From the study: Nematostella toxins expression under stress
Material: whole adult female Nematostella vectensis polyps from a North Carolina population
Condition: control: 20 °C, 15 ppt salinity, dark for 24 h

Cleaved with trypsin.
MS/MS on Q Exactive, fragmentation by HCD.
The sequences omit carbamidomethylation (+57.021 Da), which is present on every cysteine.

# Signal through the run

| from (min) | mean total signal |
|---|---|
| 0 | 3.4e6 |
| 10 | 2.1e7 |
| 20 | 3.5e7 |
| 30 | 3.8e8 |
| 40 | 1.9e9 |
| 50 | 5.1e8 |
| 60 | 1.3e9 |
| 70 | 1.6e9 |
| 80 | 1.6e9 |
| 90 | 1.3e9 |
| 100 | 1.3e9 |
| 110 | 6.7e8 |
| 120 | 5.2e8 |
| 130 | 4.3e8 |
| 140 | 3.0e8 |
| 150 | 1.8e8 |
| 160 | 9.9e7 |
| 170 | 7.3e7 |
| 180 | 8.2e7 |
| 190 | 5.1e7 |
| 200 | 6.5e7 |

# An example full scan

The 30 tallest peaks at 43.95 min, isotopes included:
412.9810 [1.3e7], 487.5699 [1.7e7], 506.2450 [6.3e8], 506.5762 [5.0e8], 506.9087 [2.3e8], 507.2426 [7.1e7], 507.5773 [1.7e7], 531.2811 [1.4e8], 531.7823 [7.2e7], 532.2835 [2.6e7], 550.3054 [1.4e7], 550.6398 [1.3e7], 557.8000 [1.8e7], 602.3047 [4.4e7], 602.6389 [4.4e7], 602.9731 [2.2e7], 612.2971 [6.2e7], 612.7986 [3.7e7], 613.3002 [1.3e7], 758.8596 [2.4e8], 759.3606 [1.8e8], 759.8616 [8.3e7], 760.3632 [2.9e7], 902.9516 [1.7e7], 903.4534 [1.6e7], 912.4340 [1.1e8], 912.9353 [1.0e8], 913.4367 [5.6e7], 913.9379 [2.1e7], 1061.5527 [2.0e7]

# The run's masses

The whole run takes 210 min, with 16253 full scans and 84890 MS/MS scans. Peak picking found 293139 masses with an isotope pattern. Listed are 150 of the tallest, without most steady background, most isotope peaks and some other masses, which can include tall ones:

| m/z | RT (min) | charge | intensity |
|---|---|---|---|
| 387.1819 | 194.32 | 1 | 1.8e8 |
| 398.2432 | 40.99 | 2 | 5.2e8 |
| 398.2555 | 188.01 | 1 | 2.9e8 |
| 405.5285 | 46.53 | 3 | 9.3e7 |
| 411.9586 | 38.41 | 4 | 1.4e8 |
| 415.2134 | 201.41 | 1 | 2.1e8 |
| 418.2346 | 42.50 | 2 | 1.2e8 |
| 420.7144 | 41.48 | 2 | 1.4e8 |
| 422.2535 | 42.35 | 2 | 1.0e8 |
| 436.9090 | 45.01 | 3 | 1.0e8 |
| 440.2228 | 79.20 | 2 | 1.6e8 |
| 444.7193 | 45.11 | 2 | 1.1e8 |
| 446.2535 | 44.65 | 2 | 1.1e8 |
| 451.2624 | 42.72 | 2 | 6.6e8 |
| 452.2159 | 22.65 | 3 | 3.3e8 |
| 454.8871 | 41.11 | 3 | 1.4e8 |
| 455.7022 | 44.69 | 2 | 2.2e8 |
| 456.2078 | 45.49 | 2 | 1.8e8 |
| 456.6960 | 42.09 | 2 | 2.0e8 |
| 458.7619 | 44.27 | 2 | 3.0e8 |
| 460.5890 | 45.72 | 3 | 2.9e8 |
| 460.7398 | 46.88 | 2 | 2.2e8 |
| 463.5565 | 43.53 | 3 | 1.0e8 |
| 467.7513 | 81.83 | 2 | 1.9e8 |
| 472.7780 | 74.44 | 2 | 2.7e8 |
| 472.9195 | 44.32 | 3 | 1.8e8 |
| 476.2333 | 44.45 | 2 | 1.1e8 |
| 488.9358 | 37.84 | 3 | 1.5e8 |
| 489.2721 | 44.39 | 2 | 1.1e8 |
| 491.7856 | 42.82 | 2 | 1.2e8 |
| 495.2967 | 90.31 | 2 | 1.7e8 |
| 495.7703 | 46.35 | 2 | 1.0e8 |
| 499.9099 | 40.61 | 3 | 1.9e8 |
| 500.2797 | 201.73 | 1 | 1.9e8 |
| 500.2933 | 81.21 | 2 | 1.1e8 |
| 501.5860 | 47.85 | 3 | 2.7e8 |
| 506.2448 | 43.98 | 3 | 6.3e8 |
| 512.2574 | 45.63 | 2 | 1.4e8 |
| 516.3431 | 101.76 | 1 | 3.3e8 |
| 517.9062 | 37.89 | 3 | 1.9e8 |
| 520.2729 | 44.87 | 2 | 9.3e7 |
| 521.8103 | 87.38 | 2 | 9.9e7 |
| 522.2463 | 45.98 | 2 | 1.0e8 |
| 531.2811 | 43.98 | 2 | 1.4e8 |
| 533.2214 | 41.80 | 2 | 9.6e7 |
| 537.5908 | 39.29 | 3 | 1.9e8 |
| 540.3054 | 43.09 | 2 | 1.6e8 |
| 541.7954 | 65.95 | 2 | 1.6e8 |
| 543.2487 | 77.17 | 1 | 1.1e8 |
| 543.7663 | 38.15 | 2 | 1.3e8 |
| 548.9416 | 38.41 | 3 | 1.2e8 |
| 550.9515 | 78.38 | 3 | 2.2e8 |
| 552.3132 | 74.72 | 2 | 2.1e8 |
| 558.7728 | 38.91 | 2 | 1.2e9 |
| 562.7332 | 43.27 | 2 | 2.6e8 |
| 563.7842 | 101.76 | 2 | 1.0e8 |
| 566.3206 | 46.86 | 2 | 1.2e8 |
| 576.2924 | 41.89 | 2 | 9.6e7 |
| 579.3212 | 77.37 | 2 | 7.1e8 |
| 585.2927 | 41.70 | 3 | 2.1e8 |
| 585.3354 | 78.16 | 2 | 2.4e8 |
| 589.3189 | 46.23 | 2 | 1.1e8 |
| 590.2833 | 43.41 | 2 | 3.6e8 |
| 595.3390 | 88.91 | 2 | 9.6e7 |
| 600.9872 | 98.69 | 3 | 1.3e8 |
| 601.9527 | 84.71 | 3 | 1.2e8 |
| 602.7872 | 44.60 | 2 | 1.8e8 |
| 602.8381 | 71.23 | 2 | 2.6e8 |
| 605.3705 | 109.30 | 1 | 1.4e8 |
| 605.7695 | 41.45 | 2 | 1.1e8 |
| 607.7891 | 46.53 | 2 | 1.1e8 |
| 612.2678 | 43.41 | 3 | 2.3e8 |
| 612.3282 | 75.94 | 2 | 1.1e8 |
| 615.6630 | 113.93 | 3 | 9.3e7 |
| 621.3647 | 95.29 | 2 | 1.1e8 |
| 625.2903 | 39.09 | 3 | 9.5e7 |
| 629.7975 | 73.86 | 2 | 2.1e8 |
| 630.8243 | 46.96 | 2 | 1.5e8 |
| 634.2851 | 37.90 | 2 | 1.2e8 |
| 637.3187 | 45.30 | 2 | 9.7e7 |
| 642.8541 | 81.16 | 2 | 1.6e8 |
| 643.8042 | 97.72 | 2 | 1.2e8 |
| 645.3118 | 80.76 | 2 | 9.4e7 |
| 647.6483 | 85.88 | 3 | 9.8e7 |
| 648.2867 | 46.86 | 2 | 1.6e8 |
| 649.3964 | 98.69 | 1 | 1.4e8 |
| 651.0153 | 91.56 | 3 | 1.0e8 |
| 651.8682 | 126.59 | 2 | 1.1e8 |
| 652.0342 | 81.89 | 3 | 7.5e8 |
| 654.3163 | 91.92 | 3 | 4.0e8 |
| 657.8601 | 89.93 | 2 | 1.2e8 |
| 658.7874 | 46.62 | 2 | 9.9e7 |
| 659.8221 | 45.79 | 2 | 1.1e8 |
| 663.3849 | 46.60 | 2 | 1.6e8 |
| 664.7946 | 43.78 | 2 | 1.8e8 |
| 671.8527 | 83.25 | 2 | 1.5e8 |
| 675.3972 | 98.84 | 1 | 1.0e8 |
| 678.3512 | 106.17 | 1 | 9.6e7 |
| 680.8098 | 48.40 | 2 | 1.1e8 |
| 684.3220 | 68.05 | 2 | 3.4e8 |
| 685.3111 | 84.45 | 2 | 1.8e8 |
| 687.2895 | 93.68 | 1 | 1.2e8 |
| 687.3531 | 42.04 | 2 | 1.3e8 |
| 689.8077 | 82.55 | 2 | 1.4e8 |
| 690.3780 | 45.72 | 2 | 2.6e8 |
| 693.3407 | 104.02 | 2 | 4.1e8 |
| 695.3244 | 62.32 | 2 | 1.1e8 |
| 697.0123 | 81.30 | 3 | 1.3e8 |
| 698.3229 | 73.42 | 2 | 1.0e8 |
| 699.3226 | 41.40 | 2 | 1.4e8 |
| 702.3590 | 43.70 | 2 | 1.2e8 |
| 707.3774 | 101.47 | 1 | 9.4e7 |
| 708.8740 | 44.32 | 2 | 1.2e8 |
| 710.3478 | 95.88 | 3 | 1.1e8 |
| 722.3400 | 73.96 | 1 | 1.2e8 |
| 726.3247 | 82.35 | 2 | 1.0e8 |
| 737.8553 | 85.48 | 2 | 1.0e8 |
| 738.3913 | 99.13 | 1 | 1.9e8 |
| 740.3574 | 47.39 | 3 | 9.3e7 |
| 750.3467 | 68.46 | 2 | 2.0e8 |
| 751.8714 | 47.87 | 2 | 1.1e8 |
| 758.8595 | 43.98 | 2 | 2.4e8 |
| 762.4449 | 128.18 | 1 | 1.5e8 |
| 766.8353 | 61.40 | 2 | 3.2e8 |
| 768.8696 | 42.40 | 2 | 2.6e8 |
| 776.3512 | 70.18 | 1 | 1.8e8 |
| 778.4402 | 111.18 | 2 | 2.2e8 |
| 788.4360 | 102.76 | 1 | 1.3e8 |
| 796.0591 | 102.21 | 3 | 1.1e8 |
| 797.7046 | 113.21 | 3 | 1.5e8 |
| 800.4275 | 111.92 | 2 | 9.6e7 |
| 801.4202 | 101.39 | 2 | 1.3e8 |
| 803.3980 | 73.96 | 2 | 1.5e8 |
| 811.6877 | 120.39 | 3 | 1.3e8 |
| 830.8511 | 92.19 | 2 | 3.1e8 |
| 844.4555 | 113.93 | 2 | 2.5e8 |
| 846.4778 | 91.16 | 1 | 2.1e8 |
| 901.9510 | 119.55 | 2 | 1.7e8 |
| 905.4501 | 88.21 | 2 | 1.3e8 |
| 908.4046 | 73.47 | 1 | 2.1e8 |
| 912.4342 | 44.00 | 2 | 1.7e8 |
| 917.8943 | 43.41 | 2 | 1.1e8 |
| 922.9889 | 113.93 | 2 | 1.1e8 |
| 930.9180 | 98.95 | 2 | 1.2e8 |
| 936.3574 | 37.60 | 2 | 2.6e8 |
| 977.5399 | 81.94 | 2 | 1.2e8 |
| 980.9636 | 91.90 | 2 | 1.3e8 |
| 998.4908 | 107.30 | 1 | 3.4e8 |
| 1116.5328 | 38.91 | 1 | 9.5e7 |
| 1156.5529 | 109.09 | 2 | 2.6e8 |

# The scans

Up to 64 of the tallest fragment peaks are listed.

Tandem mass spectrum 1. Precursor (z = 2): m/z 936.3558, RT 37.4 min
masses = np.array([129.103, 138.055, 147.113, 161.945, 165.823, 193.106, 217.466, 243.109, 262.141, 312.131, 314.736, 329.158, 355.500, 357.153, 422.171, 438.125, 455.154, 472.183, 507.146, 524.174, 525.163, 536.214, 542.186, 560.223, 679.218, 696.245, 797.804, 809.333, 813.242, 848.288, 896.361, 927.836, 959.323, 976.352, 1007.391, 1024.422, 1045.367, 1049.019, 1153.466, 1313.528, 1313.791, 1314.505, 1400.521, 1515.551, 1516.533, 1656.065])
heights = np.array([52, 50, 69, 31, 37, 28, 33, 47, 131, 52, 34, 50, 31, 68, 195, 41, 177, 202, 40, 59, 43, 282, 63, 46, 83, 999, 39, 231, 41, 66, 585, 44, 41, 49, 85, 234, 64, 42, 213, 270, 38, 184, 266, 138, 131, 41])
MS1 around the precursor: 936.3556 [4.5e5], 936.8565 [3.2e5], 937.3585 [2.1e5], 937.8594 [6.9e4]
Peak annotations: y1-H2O at 129.103, y1 at 147.113, b3 at 243.109, y2 at 262.141, a4 at 329.158, b4 at 357.153, y3 at 422.171, b5-NH3 at 455.154, b5 at 472.183, y4 at 536.214, b6-NH3 at 542.186, y5-NH3 at 679.218, y5 at 696.245, y6 at 809.333, b8 at 848.288, y7 at 896.361, p-NH3²⁺ at 927.836, b9-NH3 at 959.323, b9 at 976.352, y8-NH3 at 1007.391, y8 at 1024.422, b10-H2O at 1045.367, y9 at 1153.466, y11 at 1400.521, y12 at 1515.551
ID: AGNNDSCEQSICNCDK
Reliability: near certain, 99%
Could also be: none in contention

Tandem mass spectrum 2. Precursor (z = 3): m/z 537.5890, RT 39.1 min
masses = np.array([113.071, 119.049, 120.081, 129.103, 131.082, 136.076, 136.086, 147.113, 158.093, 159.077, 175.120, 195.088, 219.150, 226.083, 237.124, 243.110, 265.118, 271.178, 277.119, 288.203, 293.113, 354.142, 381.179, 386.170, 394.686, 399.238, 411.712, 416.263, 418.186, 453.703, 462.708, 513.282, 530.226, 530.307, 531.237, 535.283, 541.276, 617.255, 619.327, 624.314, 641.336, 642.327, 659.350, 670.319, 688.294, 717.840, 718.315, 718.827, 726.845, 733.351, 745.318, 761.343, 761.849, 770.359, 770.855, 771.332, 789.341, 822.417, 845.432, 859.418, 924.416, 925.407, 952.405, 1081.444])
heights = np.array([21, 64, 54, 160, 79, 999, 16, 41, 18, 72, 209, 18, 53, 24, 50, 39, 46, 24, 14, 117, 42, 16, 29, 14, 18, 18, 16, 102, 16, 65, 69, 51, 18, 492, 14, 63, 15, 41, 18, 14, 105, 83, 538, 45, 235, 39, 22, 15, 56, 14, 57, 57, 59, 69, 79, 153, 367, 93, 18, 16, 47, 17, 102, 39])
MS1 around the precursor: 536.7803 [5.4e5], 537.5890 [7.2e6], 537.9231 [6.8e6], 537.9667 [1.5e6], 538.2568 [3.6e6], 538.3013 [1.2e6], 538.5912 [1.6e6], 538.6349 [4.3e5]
Peak annotations: a2 at 131.082, immonium Y at 136.076, y1-NH3 at 158.093, b2 at 159.077, y1 at 175.120, internal TY-CO at 237.124, internal NQ at 243.110, internal TY at 265.118, y2-NH3 at 271.178, y2 at 288.203, internal YE at 293.113, b7-H2O²⁺ at 386.170, y3-NH3 at 399.238, y6²⁺ at 411.712, y3 at 416.263, y4-NH3 at 513.282, internal ERED at 530.226, y4 at 530.307, y5-H2O at 641.336, y5-NH3 at 642.327, y5 at 659.350, b6 at 688.294, y11-H2O²⁺ at 717.840, b12²⁺ at 718.827, y11²⁺ at 726.845, a7 at 761.343, y12-NH3²⁺ at 761.849, y12²⁺ at 770.359, y12²⁺ iso1 at 770.855, b7-H2O at 771.332, b7 at 789.341, y6 at 822.417, a8 at 924.416, b8 at 952.405, b9 at 1081.444
ID: ASEREDTYENQIR
Reliability: near certain, 99%
Could also be: none in contention

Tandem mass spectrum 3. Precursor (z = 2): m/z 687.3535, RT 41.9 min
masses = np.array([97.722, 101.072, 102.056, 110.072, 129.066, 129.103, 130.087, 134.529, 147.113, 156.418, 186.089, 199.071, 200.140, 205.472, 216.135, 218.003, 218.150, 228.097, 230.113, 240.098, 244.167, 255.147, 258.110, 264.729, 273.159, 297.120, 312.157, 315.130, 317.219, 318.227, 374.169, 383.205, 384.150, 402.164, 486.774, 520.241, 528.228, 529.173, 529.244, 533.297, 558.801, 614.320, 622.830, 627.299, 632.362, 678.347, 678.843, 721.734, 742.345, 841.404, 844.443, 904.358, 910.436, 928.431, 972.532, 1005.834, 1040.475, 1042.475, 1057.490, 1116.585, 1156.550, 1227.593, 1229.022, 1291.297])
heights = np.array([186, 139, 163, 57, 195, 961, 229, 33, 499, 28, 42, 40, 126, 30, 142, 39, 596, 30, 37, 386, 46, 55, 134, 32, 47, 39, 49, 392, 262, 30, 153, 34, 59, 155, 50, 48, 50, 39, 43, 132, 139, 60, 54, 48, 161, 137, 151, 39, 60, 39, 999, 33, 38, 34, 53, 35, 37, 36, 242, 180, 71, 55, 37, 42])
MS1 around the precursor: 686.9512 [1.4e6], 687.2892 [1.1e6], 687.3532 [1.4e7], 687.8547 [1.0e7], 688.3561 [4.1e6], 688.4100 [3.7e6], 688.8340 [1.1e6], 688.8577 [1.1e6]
Peak annotations: immonium Q at 101.072, a1 at 102.056, y1-H2O at 129.103, y1-NH3 at 130.087, y1 at 147.113, internal QG at 186.089, y2-H2O at 200.140, internal SK at 216.135, y2 at 218.150, a2 at 230.113, b2-H2O at 240.098, internal GSK-H2O at 255.147, b2 at 258.110, internal GSK at 273.159, b3-H2O at 297.120, internal PDV at 312.157, b3 at 315.130, y3 at 317.219, a4 at 374.169, b4-H2O at 384.150, b4 at 402.164, y9²⁺ at 486.774, b10-H2O²⁺ at 520.241, internal PDVSE at 528.228, b10²⁺ at 529.244, y5 at 533.297, y11²⁺ at 558.801, y12-NH3²⁺ at 614.320, y12²⁺ at 622.830, internal PDVSEV at 627.299, y6 at 632.362, p-H2O²⁺ at 678.347, p-NH3²⁺ at 678.843, b7 at 742.345, b8 at 841.404, y8 at 844.443, b9-H2O at 910.436, b9 at 928.431, y9 at 972.532, b10 at 1057.490, y11 at 1116.585, b11 at 1156.550, b12 at 1227.593
ID: (ac)-SQGSKPDVSEVAK
Reliability: near certain, 99%
Could also be: none in contention

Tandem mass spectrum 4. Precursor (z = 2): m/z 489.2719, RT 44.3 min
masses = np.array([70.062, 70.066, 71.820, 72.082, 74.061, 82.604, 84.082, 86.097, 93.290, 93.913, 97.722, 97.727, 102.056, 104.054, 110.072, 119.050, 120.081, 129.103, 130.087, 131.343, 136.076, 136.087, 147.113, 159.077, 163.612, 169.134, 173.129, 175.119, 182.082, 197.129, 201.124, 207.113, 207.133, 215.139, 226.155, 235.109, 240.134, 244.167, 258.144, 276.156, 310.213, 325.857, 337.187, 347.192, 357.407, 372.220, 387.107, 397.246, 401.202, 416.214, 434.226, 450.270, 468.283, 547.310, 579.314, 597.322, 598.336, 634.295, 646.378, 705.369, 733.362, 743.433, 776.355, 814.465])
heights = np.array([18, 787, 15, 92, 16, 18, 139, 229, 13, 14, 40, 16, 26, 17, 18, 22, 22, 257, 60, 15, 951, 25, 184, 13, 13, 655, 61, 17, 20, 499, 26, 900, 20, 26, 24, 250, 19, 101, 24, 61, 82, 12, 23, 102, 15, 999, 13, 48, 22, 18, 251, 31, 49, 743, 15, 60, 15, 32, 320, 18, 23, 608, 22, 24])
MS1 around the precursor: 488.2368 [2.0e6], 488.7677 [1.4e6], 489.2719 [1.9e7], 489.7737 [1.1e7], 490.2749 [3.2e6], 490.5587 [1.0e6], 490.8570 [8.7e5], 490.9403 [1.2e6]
Peak annotations: immonium P at 70.066, immonium V at 72.082, immonium K-NH3 at 84.082, immonium L/I at 86.097, immonium E at 102.056, y1-H2O at 129.103, y1-NH3 at 130.087, immonium Y at 136.076, y1 at 147.113, internal SA at 159.077, internal PV-CO at 169.134, internal IS-CO at 173.129, internal PV at 197.129, internal IS at 201.124, a2 at 207.113, b2 at 235.109, y2-H2O at 258.144, y2 at 276.156, internal PVI at 310.213, y3 at 347.192, y7²⁺ at 372.220, internal PVIS at 397.246, internal ISAE at 401.202, y4-H2O at 416.214, y4 at 434.226, internal PVISA at 468.283, y5 at 547.310, internal PVISAE at 597.322, y6 at 646.378, y7 at 743.433, y8 at 814.465
ID: YAPVISAEK
Reliability: near certain, 99%
Could also be: none in contention

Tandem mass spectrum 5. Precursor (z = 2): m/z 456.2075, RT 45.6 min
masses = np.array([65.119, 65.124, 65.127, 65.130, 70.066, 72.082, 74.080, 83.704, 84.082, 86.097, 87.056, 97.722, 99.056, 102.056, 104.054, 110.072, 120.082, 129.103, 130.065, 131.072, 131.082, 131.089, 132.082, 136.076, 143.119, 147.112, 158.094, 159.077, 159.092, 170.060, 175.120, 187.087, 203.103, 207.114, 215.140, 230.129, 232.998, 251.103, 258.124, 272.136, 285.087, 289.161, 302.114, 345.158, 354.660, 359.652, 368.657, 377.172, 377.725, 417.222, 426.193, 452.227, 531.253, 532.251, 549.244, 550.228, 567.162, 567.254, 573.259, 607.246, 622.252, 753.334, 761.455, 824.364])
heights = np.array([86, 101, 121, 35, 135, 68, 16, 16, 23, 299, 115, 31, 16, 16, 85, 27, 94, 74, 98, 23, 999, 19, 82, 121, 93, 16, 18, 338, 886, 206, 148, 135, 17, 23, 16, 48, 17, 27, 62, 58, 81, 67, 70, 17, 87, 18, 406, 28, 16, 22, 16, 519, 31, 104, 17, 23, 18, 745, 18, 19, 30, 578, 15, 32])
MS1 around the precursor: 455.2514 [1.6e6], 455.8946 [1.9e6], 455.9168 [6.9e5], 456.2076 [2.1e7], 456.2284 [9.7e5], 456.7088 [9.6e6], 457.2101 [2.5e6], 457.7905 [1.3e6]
Peak annotations: immonium N at 87.056, a2 at 131.082, immonium Y at 136.076, y1-NH3 at 158.094, b2 at 159.077, immonium W at 159.092, y1 at 175.120, internal AW-CO at 230.129, internal AW at 258.124, y2-NH3 at 272.136, y2 at 289.161, internal WD at 302.114, b3 at 345.158, y5-NH3²⁺ at 368.657, y5²⁺ at 377.172, y3 at 452.227, y4-H2O at 549.244, y4-NH3 at 550.228, y4 at 567.254, y5 at 753.334, y6 at 824.364
ID: SAWDYNR
Reliability: near certain, 99%
Could also be: none in contention

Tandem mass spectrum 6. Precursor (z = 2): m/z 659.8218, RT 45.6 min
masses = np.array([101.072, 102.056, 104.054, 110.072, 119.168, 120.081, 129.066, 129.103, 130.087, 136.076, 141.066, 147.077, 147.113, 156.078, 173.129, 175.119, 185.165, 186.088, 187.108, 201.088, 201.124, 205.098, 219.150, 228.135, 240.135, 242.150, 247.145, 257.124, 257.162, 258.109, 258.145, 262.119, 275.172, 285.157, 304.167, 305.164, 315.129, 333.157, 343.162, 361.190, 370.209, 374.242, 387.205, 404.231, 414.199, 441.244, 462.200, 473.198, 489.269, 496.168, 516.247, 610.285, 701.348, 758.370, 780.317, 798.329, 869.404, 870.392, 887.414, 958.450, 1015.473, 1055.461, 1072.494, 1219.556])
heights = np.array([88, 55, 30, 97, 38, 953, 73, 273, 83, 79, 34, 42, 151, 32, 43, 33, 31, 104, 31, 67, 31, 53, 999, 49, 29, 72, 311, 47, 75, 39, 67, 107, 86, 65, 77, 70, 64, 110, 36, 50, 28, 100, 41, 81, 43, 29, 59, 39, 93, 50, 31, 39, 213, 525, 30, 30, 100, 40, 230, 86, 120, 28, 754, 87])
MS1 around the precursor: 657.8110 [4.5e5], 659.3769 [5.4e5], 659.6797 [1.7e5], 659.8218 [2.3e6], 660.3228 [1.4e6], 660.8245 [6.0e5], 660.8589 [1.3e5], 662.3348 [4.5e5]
Peak annotations: immonium Q at 101.072, immonium E at 102.056, immonium F at 120.081, internal GA at 129.066, y1-H2O at 129.103, y1-NH3 at 130.087, y1 at 147.113, internal GGA at 186.088, internal AE at 201.088, internal FG at 205.098, a2 at 219.150, internal VQ at 228.135, b2 at 247.145, y2-H2O at 257.162, internal GAE at 258.109, y2-NH3 at 258.145, internal FGG at 262.119, y2 at 275.172, b3 at 304.167, internal GGAE at 315.129, internal FGGA at 333.157, internal DVQ at 343.162, b4 at 361.190, y3 at 374.242, y4 at 489.269, y12²⁺ at 610.285, y6 at 701.348, y7 at 758.370, y8-H2O at 869.404, y8-NH3 at 870.392, y8 at 887.414, y9 at 958.450, y10 at 1015.473, y11-NH3 at 1055.461, y11 at 1072.494, y12 at 1219.556
ID: VFGGAEGPDDVQK
Reliability: near certain, 99%
Could also be: none in contention

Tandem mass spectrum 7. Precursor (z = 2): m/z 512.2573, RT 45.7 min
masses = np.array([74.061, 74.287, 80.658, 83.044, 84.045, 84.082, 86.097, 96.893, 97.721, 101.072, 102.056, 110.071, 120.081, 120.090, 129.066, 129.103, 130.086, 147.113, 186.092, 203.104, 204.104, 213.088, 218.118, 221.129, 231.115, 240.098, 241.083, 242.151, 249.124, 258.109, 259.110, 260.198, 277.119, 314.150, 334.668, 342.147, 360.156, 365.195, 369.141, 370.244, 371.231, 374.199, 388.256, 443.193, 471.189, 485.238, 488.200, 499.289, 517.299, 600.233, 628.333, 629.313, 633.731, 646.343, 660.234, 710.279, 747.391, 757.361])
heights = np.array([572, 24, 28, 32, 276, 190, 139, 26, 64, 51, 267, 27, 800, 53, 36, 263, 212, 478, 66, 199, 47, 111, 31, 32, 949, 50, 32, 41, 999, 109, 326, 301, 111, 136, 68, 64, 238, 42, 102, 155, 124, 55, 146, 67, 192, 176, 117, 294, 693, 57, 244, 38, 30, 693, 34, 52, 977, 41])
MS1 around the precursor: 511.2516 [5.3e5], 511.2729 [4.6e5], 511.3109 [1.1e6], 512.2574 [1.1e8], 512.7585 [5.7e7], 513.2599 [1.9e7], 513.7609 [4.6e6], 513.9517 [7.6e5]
Peak annotations: immonium T at 74.061, immonium E-H2O at 84.045, immonium K-NH3 at 84.082, immonium L/I at 86.097, immonium Q at 101.072, a1 at 102.056, immonium F at 120.081, y1-H2O at 129.103, y1-NH3 at 130.086, y1 at 147.113, internal EQ-H2O at 240.098, internal QL at 242.151, a2 at 249.124, internal EQ at 258.109, b2-H2O at 259.110, y2 at 260.198, b2 at 277.119, b3-H2O at 360.156, y6-H2O²⁺ at 365.195, y3-H2O at 370.244, y3-NH3 at 371.231, y6²⁺ at 374.199, y3 at 388.256, internal TEEQ at 488.200, y4-H2O at 499.289, y4 at 517.299, y5-H2O at 628.333, y5-NH3 at 629.313, y5 at 646.343, y6 at 747.391
ID: EFTEEQLK
Reliability: near certain, 99%
Could also be: none in contention

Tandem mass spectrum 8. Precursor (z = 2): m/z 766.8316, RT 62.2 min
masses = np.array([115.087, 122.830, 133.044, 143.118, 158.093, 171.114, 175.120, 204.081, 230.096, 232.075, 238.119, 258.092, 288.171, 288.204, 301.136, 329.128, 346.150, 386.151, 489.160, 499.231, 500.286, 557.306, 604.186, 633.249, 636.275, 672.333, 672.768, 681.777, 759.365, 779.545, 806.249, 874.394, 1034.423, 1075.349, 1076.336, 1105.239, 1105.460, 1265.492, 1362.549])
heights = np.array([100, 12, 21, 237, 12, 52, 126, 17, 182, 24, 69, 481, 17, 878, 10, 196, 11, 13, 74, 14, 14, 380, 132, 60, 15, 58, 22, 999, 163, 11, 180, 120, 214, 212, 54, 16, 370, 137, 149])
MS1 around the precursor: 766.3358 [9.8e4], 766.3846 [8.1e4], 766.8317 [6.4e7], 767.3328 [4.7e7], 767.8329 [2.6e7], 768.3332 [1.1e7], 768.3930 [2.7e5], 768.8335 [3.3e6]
Peak annotations: immonium C(cam) at 133.044, a2 at 143.118, y1-NH3 at 158.093, b2 at 171.114, y1 at 175.120, internal CA-CO at 204.081, internal PC-CO at 230.096, internal CA at 232.075, internal PC at 258.092, y2 at 288.204, internal PCA at 329.128, internal PCAC at 489.160, b5 at 499.231, y4 at 500.286, y5 at 557.306, internal PCACD at 604.186, y11²⁺ at 633.249, y6 at 672.333, y12-H2O²⁺ at 672.768, y12²⁺ at 681.777, y7 at 759.365, y8 at 874.394, y9 at 1034.423, y10 at 1105.460, y11 at 1265.492, y12 at 1362.549
ID: GIPCACDSDGPDIR
Reliability: near certain, 99%
Could also be: none in contention

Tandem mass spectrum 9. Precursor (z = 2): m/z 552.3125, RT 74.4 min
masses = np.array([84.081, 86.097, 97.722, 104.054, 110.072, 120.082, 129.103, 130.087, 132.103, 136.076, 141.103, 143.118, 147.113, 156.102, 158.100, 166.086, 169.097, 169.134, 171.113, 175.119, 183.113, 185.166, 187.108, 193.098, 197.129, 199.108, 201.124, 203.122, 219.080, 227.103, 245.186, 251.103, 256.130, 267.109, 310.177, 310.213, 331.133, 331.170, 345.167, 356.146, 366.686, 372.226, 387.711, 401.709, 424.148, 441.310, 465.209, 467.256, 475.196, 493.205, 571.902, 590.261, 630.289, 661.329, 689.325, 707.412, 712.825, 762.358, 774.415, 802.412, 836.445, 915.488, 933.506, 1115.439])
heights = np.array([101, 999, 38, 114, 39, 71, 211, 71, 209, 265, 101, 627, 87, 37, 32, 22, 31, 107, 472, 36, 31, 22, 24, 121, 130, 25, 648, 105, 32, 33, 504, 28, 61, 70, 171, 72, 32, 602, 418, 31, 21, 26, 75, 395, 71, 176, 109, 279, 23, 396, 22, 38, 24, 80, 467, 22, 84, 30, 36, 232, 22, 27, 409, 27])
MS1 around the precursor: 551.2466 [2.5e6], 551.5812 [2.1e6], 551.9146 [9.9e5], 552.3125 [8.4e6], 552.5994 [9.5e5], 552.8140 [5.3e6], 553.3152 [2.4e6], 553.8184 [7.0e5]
Peak annotations: immonium L/I at 86.097, immonium H at 110.072, y1 at 132.103, a2 at 143.118, b2 at 171.113, y2 at 245.186, internal PVL at 310.213, internal PEE at 356.146, y4 at 441.310, y8²⁺ at 467.256, internal PEEH at 493.205, internal PEEHP at 590.261, internal PEEHPV at 689.325, y6 at 707.412, y7 at 836.445, y8-H2O at 915.488, y8 at 933.506
ID: VAPEEHPVLL
Reliability: near certain, 99%
Could also be: none in contention

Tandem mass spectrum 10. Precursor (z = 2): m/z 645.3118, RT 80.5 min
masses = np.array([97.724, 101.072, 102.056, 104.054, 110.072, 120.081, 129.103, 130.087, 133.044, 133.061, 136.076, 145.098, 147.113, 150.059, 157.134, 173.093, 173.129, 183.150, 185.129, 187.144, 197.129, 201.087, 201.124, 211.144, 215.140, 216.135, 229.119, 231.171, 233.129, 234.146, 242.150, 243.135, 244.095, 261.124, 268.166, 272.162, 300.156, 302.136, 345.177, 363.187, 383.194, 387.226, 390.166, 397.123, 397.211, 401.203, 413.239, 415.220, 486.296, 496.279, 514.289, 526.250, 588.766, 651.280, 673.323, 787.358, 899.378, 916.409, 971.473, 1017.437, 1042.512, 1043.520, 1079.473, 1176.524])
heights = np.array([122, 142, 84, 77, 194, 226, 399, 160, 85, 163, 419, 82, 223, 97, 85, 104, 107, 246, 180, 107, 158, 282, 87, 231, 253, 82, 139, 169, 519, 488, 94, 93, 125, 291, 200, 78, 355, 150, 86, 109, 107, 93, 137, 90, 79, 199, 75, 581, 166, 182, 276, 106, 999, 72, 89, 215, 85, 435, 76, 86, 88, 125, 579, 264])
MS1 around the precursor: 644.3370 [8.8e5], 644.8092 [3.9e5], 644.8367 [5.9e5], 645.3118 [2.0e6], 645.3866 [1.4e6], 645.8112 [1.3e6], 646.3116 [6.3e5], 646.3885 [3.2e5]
Peak annotations: immonium E at 102.056, immonium F at 120.081, y1-H2O at 129.103, y1-NH3 at 130.087, immonium Y at 136.076, y1 at 147.113, a2 at 183.150, b2 at 211.144, y2-H2O at 216.135, internal PY-CO at 233.129, y2 at 234.146, internal EN at 244.095, internal PY at 261.124, y3-H2O at 345.177, y3 at 363.187, internal PYE at 390.166, y4 at 526.250, y9²⁺ at 588.766, internal PYENF at 651.280, y5 at 673.323, y6 at 787.358, y7-NH3 at 899.378, y7 at 916.409, y8 at 1079.473, y9 at 1176.524
ID: IPYENFYESK
Reliability: near certain, 99%
Could also be: none in contention

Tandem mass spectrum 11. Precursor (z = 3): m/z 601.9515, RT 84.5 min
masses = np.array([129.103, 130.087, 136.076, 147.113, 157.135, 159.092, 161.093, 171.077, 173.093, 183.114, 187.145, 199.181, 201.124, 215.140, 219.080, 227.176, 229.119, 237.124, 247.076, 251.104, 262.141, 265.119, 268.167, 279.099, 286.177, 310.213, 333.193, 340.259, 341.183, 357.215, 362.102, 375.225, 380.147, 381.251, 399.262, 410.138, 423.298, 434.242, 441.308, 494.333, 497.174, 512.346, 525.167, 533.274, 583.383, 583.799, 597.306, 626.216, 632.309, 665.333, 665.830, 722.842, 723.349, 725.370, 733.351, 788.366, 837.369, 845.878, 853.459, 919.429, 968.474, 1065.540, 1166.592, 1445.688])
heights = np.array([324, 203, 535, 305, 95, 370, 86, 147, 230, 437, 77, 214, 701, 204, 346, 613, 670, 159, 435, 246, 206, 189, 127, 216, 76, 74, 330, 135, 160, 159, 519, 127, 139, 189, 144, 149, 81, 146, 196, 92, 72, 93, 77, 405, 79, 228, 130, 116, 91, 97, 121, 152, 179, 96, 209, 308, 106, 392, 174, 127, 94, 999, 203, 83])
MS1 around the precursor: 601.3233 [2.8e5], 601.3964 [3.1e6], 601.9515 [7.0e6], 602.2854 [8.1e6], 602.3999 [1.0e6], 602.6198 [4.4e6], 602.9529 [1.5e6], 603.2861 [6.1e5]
Peak annotations: y1-H2O at 129.103, y1-NH3 at 130.087, immonium Y at 136.076, y1 at 147.113, immonium W at 159.092, a2 at 201.124, internal DM-CO at 219.080, b2 at 229.119, internal YT-CO at 237.124, internal DM at 247.076, internal DY-CO at 251.104, internal YT at 265.119, internal DY at 279.099, y2 at 333.193, internal PDK at 341.183, internal DMD at 362.102, internal DYT at 380.147, internal MDY at 410.138, y3 at 434.242, internal DMDY at 525.167, y8²⁺ at 533.274, y9²⁺ at 583.799, y4 at 597.306, internal PDKQY at 632.309, y10²⁺ at 665.333, y10²⁺ iso1 at 665.830, y11²⁺ at 722.842, y11²⁺ iso1 at 723.349, y5 at 725.370, internal PDKQYT at 733.351, y12²⁺ at 788.366, y13-NH3²⁺ at 837.369, y13²⁺ at 845.878, y6 at 853.459, y8 at 1065.540, y9 at 1166.592
ID: IDMDYTPDKQYTWK
Reliability: near certain, 99%
Could also be: none in contention

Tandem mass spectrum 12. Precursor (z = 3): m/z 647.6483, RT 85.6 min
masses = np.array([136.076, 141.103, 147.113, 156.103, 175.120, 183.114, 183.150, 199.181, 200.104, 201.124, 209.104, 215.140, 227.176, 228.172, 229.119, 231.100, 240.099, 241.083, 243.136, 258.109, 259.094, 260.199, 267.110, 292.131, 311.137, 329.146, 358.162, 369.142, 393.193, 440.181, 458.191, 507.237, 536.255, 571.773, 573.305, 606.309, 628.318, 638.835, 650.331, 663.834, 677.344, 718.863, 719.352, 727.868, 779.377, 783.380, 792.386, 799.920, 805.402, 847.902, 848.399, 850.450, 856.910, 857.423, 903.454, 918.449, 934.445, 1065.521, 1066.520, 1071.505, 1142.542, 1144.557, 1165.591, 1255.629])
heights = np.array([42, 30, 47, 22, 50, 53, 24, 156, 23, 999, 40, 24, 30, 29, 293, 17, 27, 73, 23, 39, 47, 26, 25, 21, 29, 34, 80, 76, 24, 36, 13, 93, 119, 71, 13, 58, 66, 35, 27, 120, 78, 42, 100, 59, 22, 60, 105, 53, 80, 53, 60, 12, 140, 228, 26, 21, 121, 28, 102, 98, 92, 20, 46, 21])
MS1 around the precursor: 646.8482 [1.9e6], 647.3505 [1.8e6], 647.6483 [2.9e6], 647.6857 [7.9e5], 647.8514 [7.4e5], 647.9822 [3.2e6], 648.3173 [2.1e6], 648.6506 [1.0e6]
Peak annotations: y1 at 175.120, internal QA at 200.104, a2 at 201.124, internal AH at 209.104, internal LE-CO at 215.140, b2 at 229.119, internal EE-CO at 231.100, internal EQ-H2O at 240.099, internal EE-H2O at 241.083, internal LE at 243.136, internal EQ at 258.109, internal EE at 259.094, internal HE at 267.110, internal EQA-H2O at 311.137, internal EQA at 329.146, b3 at 358.162, y3 at 393.193, internal EEQA at 458.191, y4 at 507.237, y9²⁺ at 536.255, y10²⁺ at 571.773, y5 at 606.309, y11²⁺ at 628.318, y12²⁺ at 663.834, y6 at 677.344, y13-H2O²⁺ at 718.863, y13-NH3²⁺ at 719.352, y13²⁺ at 727.868, y14-H2O²⁺ at 783.380, y14²⁺ at 792.386, y7 at 805.402, y15-H2O²⁺ at 847.902, y15-NH3²⁺ at 848.399, y15²⁺ at 856.910, y8 at 934.445, y9 at 1071.505, y10 at 1142.542, y11 at 1255.629
ID: DLEEQALAHEQAVNSMR
Reliability: near certain, 99%
Could also be: none in contention

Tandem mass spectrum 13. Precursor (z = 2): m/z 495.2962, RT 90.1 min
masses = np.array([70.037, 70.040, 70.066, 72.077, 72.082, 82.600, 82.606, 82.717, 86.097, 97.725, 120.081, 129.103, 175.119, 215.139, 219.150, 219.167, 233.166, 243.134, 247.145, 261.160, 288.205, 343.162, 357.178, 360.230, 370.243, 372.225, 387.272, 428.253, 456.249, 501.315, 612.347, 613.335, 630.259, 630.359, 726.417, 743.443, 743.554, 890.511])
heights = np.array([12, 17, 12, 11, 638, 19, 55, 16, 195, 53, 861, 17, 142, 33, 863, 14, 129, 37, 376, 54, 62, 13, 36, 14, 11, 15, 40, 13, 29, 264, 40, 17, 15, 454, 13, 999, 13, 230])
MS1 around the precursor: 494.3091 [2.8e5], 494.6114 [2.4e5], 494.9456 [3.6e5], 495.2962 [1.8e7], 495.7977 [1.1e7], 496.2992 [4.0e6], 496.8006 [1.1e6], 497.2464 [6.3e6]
Peak annotations: immonium V at 72.082, immonium L/I at 86.097, immonium F at 120.081, y1 at 175.119, internal LE-CO at 215.139, a2 at 219.150, internal FL-CO at 233.166, internal LE at 243.134, b2 at 247.145, internal FL at 261.160, y2 at 288.205, internal ENV at 343.162, internal LEN at 357.178, b3 at 360.230, y3-NH3 at 370.243, y6²⁺ at 372.225, y3 at 387.272, internal LENV at 456.249, y4 at 501.315, y5-H2O at 612.347, y5-NH3 at 613.335, y5 at 630.359, y6-NH3 at 726.417, y6 at 743.443, y7 at 890.511
ID: VFLENVIR
Reliability: near certain, 99%
Could also be: none in contention

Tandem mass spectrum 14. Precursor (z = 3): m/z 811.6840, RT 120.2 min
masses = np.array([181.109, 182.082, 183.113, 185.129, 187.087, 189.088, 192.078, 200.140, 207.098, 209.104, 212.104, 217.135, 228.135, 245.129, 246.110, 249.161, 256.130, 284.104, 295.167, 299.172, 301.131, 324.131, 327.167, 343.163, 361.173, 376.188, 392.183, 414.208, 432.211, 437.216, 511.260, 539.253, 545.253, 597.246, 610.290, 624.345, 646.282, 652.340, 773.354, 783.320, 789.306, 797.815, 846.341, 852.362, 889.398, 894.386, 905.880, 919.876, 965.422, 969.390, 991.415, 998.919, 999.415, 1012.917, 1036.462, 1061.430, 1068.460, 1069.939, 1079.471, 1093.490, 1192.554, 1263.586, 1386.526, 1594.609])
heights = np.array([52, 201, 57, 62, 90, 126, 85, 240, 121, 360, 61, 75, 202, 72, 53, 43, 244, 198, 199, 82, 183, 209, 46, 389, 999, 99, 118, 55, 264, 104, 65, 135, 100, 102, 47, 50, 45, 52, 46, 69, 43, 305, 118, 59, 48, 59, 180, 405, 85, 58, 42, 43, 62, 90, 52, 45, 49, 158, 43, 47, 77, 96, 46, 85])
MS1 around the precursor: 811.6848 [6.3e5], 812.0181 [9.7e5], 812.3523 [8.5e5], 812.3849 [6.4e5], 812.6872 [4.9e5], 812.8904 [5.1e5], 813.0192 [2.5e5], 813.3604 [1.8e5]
Peak annotations: a2 at 181.109, y1 at 182.082, b2 at 209.104, y2 at 295.167, b3 at 324.131, internal EVN at 343.163, y3-NH3 at 392.183, b4 at 437.216, internal PFWN at 545.253, b5 at 597.246, b6 at 783.320, b13-NH3²⁺ at 789.306, b13²⁺ at 797.815, b14²⁺ at 846.341, b15²⁺ at 919.876, b8 at 969.390, y15²⁺ at 998.919, y15²⁺ iso1 at 999.415, b16²⁺ at 1012.917, b17-NH3²⁺ at 1061.430, b9 at 1068.460, b17²⁺ at 1069.939, b13 at 1594.609
ID: AHDLCWGEVNHCDPFWNLY
Reliability: near certain, 99%
Could also be: none in contention

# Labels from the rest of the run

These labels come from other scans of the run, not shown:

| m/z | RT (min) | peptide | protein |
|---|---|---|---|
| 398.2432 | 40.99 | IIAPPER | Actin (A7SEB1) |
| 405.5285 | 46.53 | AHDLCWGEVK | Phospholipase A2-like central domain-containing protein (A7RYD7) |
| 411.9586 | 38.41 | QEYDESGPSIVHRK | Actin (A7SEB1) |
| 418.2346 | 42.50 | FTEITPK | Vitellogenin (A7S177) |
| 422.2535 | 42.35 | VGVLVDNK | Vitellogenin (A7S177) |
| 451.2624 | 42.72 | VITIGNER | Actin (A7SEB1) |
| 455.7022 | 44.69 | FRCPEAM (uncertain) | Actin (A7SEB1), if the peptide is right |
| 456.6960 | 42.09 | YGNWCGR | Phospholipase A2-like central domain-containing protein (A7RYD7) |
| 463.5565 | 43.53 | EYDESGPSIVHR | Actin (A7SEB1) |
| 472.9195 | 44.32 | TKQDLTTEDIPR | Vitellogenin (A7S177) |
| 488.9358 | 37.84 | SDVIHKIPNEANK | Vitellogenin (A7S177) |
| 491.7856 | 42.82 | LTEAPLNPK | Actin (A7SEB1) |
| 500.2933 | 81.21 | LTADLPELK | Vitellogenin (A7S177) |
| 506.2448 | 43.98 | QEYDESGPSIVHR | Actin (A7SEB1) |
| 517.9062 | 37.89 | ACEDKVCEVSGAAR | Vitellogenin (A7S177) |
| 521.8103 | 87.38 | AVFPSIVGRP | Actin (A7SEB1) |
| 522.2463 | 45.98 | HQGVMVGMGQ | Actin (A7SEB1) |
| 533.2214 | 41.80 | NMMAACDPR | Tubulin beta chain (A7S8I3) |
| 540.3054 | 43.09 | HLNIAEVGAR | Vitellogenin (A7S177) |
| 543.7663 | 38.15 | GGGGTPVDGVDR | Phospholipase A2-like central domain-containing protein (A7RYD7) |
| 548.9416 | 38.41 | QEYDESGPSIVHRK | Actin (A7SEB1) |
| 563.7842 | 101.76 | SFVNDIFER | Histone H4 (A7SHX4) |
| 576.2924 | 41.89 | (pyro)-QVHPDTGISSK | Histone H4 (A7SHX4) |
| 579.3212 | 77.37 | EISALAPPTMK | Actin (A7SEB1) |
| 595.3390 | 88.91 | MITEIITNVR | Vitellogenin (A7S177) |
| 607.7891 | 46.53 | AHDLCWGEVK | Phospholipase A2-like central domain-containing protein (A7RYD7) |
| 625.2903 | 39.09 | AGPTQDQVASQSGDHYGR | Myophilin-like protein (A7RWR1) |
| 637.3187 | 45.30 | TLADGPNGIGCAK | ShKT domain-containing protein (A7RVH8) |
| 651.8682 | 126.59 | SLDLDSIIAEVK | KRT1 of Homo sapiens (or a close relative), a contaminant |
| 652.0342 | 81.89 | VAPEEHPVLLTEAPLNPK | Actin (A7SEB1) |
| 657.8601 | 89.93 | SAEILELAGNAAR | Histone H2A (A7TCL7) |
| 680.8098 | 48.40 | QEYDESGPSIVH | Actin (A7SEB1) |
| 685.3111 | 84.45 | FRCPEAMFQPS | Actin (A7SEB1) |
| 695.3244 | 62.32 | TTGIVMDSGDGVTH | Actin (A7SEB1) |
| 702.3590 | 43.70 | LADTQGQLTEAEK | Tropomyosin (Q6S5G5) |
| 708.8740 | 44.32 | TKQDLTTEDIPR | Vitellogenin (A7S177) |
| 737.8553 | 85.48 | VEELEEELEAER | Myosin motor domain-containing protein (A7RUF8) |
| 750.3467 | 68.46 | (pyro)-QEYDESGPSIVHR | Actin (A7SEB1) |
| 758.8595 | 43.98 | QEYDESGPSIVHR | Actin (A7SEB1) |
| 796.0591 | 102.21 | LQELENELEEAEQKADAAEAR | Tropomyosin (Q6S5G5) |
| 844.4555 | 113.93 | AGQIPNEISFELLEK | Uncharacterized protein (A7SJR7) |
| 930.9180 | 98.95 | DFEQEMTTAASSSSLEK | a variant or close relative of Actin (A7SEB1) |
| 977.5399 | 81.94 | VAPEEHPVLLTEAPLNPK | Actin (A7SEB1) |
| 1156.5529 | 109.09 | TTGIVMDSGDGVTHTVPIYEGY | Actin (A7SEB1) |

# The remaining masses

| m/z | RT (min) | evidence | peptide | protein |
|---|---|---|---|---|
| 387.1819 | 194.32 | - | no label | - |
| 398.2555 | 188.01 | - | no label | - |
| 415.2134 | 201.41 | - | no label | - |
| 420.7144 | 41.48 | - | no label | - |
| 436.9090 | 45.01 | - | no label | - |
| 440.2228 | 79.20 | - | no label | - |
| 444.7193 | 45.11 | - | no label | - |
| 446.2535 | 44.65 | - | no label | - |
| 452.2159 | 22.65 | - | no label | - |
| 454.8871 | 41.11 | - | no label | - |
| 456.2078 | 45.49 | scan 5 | SAWDYNR | Phospholipase A2-like central domain-containing protein (A7RYD7) |
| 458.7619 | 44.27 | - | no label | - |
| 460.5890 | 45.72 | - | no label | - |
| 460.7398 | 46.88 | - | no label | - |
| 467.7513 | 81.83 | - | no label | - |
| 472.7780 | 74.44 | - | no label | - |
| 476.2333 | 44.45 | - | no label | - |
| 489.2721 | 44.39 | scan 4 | YAPVISAEK | Tubulin alpha chain (A7RUT0) |
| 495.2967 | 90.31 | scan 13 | VFLENVIR | Histone H4 (A7SHX4) |
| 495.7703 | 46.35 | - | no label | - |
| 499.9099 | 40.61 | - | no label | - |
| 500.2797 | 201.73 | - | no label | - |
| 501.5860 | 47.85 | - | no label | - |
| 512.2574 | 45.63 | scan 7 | EFTEEQLK | Calponin-homology (CH) domain-containing protein (A7RPE4) |
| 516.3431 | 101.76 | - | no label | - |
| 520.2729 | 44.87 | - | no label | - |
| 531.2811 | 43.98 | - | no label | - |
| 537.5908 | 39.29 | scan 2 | ASEREDTYENQIR | Tropomyosin (Q6S5G5) |
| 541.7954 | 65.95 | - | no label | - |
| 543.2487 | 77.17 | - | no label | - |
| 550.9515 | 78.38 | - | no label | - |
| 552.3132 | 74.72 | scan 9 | VAPEEHPVLL | Actin (A7SEB1) |
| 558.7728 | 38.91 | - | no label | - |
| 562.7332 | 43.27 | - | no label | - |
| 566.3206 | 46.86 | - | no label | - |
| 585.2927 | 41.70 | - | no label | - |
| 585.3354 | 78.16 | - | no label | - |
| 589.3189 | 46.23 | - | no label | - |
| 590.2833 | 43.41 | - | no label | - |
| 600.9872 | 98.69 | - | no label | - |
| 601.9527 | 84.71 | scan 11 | IDMDYTPDKQYTWK | Vitellogenin (A7S177) |
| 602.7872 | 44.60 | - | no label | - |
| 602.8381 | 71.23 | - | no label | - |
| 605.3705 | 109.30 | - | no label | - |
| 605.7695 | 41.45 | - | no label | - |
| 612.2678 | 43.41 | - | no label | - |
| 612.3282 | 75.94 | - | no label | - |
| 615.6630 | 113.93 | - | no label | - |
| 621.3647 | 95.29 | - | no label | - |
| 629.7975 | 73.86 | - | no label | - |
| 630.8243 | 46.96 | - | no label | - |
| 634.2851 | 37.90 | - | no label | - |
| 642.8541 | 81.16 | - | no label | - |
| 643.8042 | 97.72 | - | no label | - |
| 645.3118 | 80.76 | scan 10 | IPYENFYESK | Failed axon connections homolog (A7RZI7) |
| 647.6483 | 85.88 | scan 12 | DLEEQALAHEQAVNSMR | Myosin motor domain-containing protein (A7RUF8) |
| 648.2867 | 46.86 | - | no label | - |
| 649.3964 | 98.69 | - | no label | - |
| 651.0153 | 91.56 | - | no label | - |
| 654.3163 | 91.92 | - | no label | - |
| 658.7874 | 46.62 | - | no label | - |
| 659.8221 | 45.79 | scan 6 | VFGGAEGPDDVQK | Myophilin-like protein (A7RWR1) |
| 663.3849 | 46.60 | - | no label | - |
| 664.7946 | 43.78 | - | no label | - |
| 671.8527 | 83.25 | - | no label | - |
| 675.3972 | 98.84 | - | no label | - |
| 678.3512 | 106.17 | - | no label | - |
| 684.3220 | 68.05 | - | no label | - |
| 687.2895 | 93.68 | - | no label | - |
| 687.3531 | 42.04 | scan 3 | (ac)-SQGSKPDVSEVAK | Thypedin (A7RHW3) |
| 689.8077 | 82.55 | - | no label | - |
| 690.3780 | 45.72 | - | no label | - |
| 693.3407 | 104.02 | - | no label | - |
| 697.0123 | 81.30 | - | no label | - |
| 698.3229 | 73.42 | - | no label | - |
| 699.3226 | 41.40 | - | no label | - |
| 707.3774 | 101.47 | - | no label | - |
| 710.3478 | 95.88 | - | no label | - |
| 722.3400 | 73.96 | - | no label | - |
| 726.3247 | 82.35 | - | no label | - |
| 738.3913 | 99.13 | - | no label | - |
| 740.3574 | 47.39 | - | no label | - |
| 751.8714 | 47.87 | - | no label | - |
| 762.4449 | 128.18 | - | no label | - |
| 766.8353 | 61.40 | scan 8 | GIPCACDSDGPDIR | v1g113166 (or a close relative) |
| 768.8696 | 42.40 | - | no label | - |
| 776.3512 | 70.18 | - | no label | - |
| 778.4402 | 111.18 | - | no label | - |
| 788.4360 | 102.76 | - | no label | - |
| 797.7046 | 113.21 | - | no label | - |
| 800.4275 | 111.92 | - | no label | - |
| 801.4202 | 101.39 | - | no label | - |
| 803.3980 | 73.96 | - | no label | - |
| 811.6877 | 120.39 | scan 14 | AHDLCWGEVNHCDPFWNLY | Phospholipase A2-like central domain-containing protein (A7T773) |
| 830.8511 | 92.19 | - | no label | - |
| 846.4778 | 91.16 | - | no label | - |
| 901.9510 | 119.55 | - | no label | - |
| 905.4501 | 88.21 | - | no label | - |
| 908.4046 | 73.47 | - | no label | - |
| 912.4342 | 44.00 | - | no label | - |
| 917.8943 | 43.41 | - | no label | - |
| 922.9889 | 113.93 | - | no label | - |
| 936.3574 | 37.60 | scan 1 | AGNNDSCEQSICNCDK | Phospholipase A2-like central domain-containing protein (A7RYD8) |
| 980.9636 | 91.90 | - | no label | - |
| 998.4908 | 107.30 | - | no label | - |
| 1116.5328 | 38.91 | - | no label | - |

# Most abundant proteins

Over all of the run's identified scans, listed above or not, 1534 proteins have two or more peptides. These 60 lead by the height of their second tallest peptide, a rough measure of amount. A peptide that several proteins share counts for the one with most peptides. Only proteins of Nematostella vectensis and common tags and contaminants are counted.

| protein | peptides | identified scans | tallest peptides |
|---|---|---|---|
| Actin (NEMVEDRAFT_v1g169611, A7SEB1) | 151 | 289 | 1.1e9 7.5e8 7.1e8 |
| Vitellogenin (NEMVEDRAFT_v1g205229, A7S177) | 186 | 286 | 1.9e8 1.8e8 1.6e8 |
| Phospholipase A2-like central domain-containing protein (NEMVEDRAFT_v1g39271, A7RYD7) | 21 | 29 | 2.0e8 1.8e8 1.3e8 |
| Histone H4 (NEMVEDRAFT_v1g118965, A7SHX4) | 42 | 56 | 2.7e8 1.7e8 1.5e8 |
| Tropomyosin (NEMVEDRAFT_v1g237239, Q6S5G5) | 35 | 52 | 1.9e8 1.2e8 1.1e8 |
| Histone H2A (NEMVEDRAFT_v1g225293, A7TCL7) | 7 | 8 | 3.4e8 1.2e8 1.2e7 |
| Myosin motor domain-containing protein (NEMVEDRAFT_v1g60683, A7RUF8) | 59 | 106 | 1.0e8 9.8e7 8.1e7 |
| Myophilin-like protein (NEMVEDRAFT_v1g203298, A7RWR1) | 17 | 25 | 1.1e8 9.5e7 7.5e7 |
| Tubulin beta chain (NEMVEDRAFT_v1g167737, A7S8I3) | 58 | 80 | 9.6e7 8.5e7 7.4e7 |
| Phospholipase A2-like central domain-containing protein (NEMVEDRAFT_v1g148607, A7T773) | 15 | 22 | 1.3e8 8.4e7 1.8e7 |
| EF-hand domain-containing protein (NEMVEDRAFT_v1g160634, A7RMQ2) | 19 | 24 | 8.1e7 8.1e7 4.8e7 |
| Tubulin alpha chain (NEMVEDRAFT_v1g182198, A7RUT0) | 73 | 91 | 1.1e8 7.9e7 7.0e7 |
| Calponin-homology (CH) domain-containing protein (NEMVEDRAFT_v1g200103, A7RPE4) | 28 | 38 | 1.4e8 7.9e7 4.8e7 |
| Elongation factor 1-alpha (NEMVEDRAFT_v1g247215, A7SSW8) | 47 | 75 | 8.4e7 7.3e7 6.8e7 |
| ShKT domain-containing protein (NEMVEDRAFT_v1g240969, A7RVH8) | 19 | 24 | 9.7e7 7.1e7 3.4e7 |
| phosphoenolpyruvate carboxykinase (GTP) (NEMVEDRAFT_v1g166171, A7S417) | 87 | 113 | 9.3e7 6.8e7 6.0e7 |
| Thioredoxin domain-containing protein (NEMVEDRAFT_v1g234225, A7RMT9) | 24 | 41 | 8.7e7 6.8e7 6.1e7 |
| Myosin motor domain-containing protein (NEMVEDRAFT_v1g4553, A7RUF9) | 23 | 28 | 7.1e7 6.6e7 4.8e7 |
| Protein disulfide-isomerase (NEMVEDRAFT_v1g118540, A7SHH5) | 58 | 88 | 8.2e7 6.5e7 6.3e7 |
| Keratin, type II cytoskeletal 1 (KRT1, P04264, Homo sapiens), a common contaminant | 45 | 66 | 1.1e8 6.5e7 6.3e7 |
| Fructose-bisphosphate aldolase (NEMVEDRAFT_v1g244812, A7SF13) | 26 | 34 | 8.5e7 5.9e7 3.2e7 |
| Peptidyl-prolyl cis-trans isomerase (NEMVEDRAFT_v1g237586, A7SXN2) | 13 | 19 | 6.1e7 5.9e7 4.9e7 |
| N.vectensis toxin 1 5 (v1g113166, P0CH46) | 15 | 24 | 3.2e8 5.6e7 1.4e7 |
| Calponin-homology (CH) domain-containing protein (NEMVEDRAFT_v1g239614, A7RNL3) | 150 | 183 | 6.4e7 5.3e7 4.0e7 |
| Keratin, type I cytoskeletal 10 (KRT10, P13645, Homo sapiens), a common contaminant | 36 | 49 | 6.9e7 5.2e7 3.0e7 |
| LIM zinc-binding domain-containing protein (NEMVEDRAFT_v1g214299, A7SLW0) | 14 | 21 | 6.7e7 5.0e7 4.5e7 |
| Failed axon connections homolog (NEMVEDRAFT_v1g98829, A7RZI7) | 32 | 46 | 9.4e7 4.9e7 4.4e7 |
| Profilin (NEMVEDRAFT_v1g246711, A7SQ65) | 21 | 29 | 5.9e7 4.9e7 4.0e7 |
| Protein kinase domain-containing protein (NEMVEDRAFT_v1g205307, A7S1E1) | 8 | 13 | 4.9e7 4.9e7 3.6e7 |
| Tropomyosin (NEMVEDRAFT_v1g109978, A7S9G3) | 26 | 39 | 6.5e7 4.8e7 4.8e7 |
| 14-3-3 domain-containing protein (NEMVEDRAFT_v1g184113, A7S0E0) | 12 | 16 | 7.5e7 4.6e7 1.9e7 |
| EF-hand domain-containing protein (NEMVEDRAFT_v1g184228, A7S0P5) | 12 | 17 | 9.0e7 4.3e7 3.3e7 |
| Uncharacterized protein (NEMVEDRAFT_v1g243058, A7S5T2) | 38 | 60 | 4.9e7 4.2e7 3.4e7 |
| Tudor domain-containing protein (NEMVEDRAFT_v1g247841, A7SWQ8) | 42 | 53 | 7.8e7 4.2e7 1.1e7 |
| Uncharacterized protein (NEMVEDRAFT_v1g93924, A7RUG0) | 53 | 76 | 5.5e7 4.1e7 3.7e7 |
| Thypedin (NEMVEDRAFT_v1g238389, A7RHW3) | 27 | 41 | 1.3e8 3.9e7 2.6e7 |
| Gelsolin-like domain-containing protein (NEMVEDRAFT_v1g98476, A7RZ88) | 27 | 32 | 7.9e7 3.9e7 3.1e7 |
| 14-3-3 domain-containing protein (NEMVEDRAFT_v1g104509, A7S4S2) | 31 | 39 | 4.7e7 3.6e7 3.3e7 |
| Cathepsin L (NEMVEDRAFT_v1g180651, A7RPY5) | 25 | 30 | 4.7e7 3.6e7 1.7e7 |
| Uncharacterized protein (NEMVEDRAFT_v1g208016, A7S7J3) | 11 | 13 | 6.8e7 3.6e7 3.0e7 |
| Uncharacterized protein (NEMVEDRAFT_v1g244012, A7SAP7) | 15 | 18 | 4.4e7 3.5e7 3.0e7 |
| UMOD/GP2/OIT3-like D8C domain-containing protein (NEMVEDRAFT_v1g239786, A7RPI5) | 14 | 17 | 4.8e7 3.5e7 1.1e7 |
| FERM domain-containing protein (NEMVEDRAFT_v1g247943, A7SXF9) | 43 | 63 | 6.5e7 3.4e7 3.2e7 |
| ZP domain-containing protein (NEMVEDRAFT_v1g204835, A7S0C8) | 17 | 21 | 5.8e7 3.3e7 3.0e7 |
| EF-hand domain-containing protein (NEMVEDRAFT_v1g163008, A7RUX1) | 14 | 19 | 4.0e7 3.3e7 1.7e7 |
| Uncharacterized protein (NEMVEDRAFT_v1g70038, A7S7J2) | 75 | 96 | 3.1e7 3.0e7 2.9e7 |
| SRCR domain-containing protein (NEMVEDRAFT_v1g152446, A7TAJ1) | 11 | 16 | 4.9e7 3.0e7 2.3e7 |
| Cysteine and glycine-rich protein (muscle Lim 1.2, I2G9D7) | 22 | 31 | 7.2e7 2.9e7 1.7e7 |
| Uncharacterized protein (NEMVEDRAFT_v1g248489, A7T1D0) | 12 | 15 | 5.0e7 2.9e7 1.8e7 |
| Glyceraldehyde-3-phosphate dehydrogenase (NEMVEDRAFT_v1g243086, A7S5Y2) | 34 | 42 | 3.2e7 2.8e7 2.8e7 |
| EF-hand domain-containing protein (NEMVEDRAFT_v1g239788, A7RPI8) | 15 | 24 | 6.4e7 2.8e7 2.4e7 |
| NodB homology domain-containing protein (NEMVEDRAFT_v1g140878, A7T0W4) | 20 | 26 | 2.8e7 2.7e7 2.0e7 |
| ADF-H domain-containing protein (NEMVEDRAFT_v1g236923, A7S4X7) | 14 | 19 | 3.4e7 2.7e7 1.6e7 |
| Histidine kinase/HSP90-like ATPase domain-containing protein (NEMVEDRAFT_v1g178640, A7RJ66) | 52 | 67 | 3.7e7 2.6e7 2.0e7 |
| Keratin, type II cytoskeletal 2 epidermal (KRT2, P35908, Homo sapiens), a common contaminant | 24 | 28 | 3.1e7 2.6e7 1.5e7 |
| Malate dehydrogenase, cytoplasmic (NEMVEDRAFT_v1g185681, A7S4V3) | 20 | 27 | 3.9e7 2.6e7 2.2e7 |
| SCP domain-containing protein (NEMVEDRAFT_v1g214210, A7SLP0) | 17 | 22 | 3.5e7 2.5e7 1.9e7 |
| Uncharacterized protein (NEMVEDRAFT_v1g233305, A7SK16) | 23 | 33 | 6.8e7 2.4e7 2.2e7 |
| Ras-related protein Rab-1A (NEMVEDRAFT_v1g167582, A7S806) | 17 | 18 | 2.6e7 2.4e7 9.9e6 |
| Nucleoside diphosphate kinase (NEMVEDRAFT_v1g169568, A7SE68) | 14 | 14 | 2.8e7 2.4e7 9.1e6 |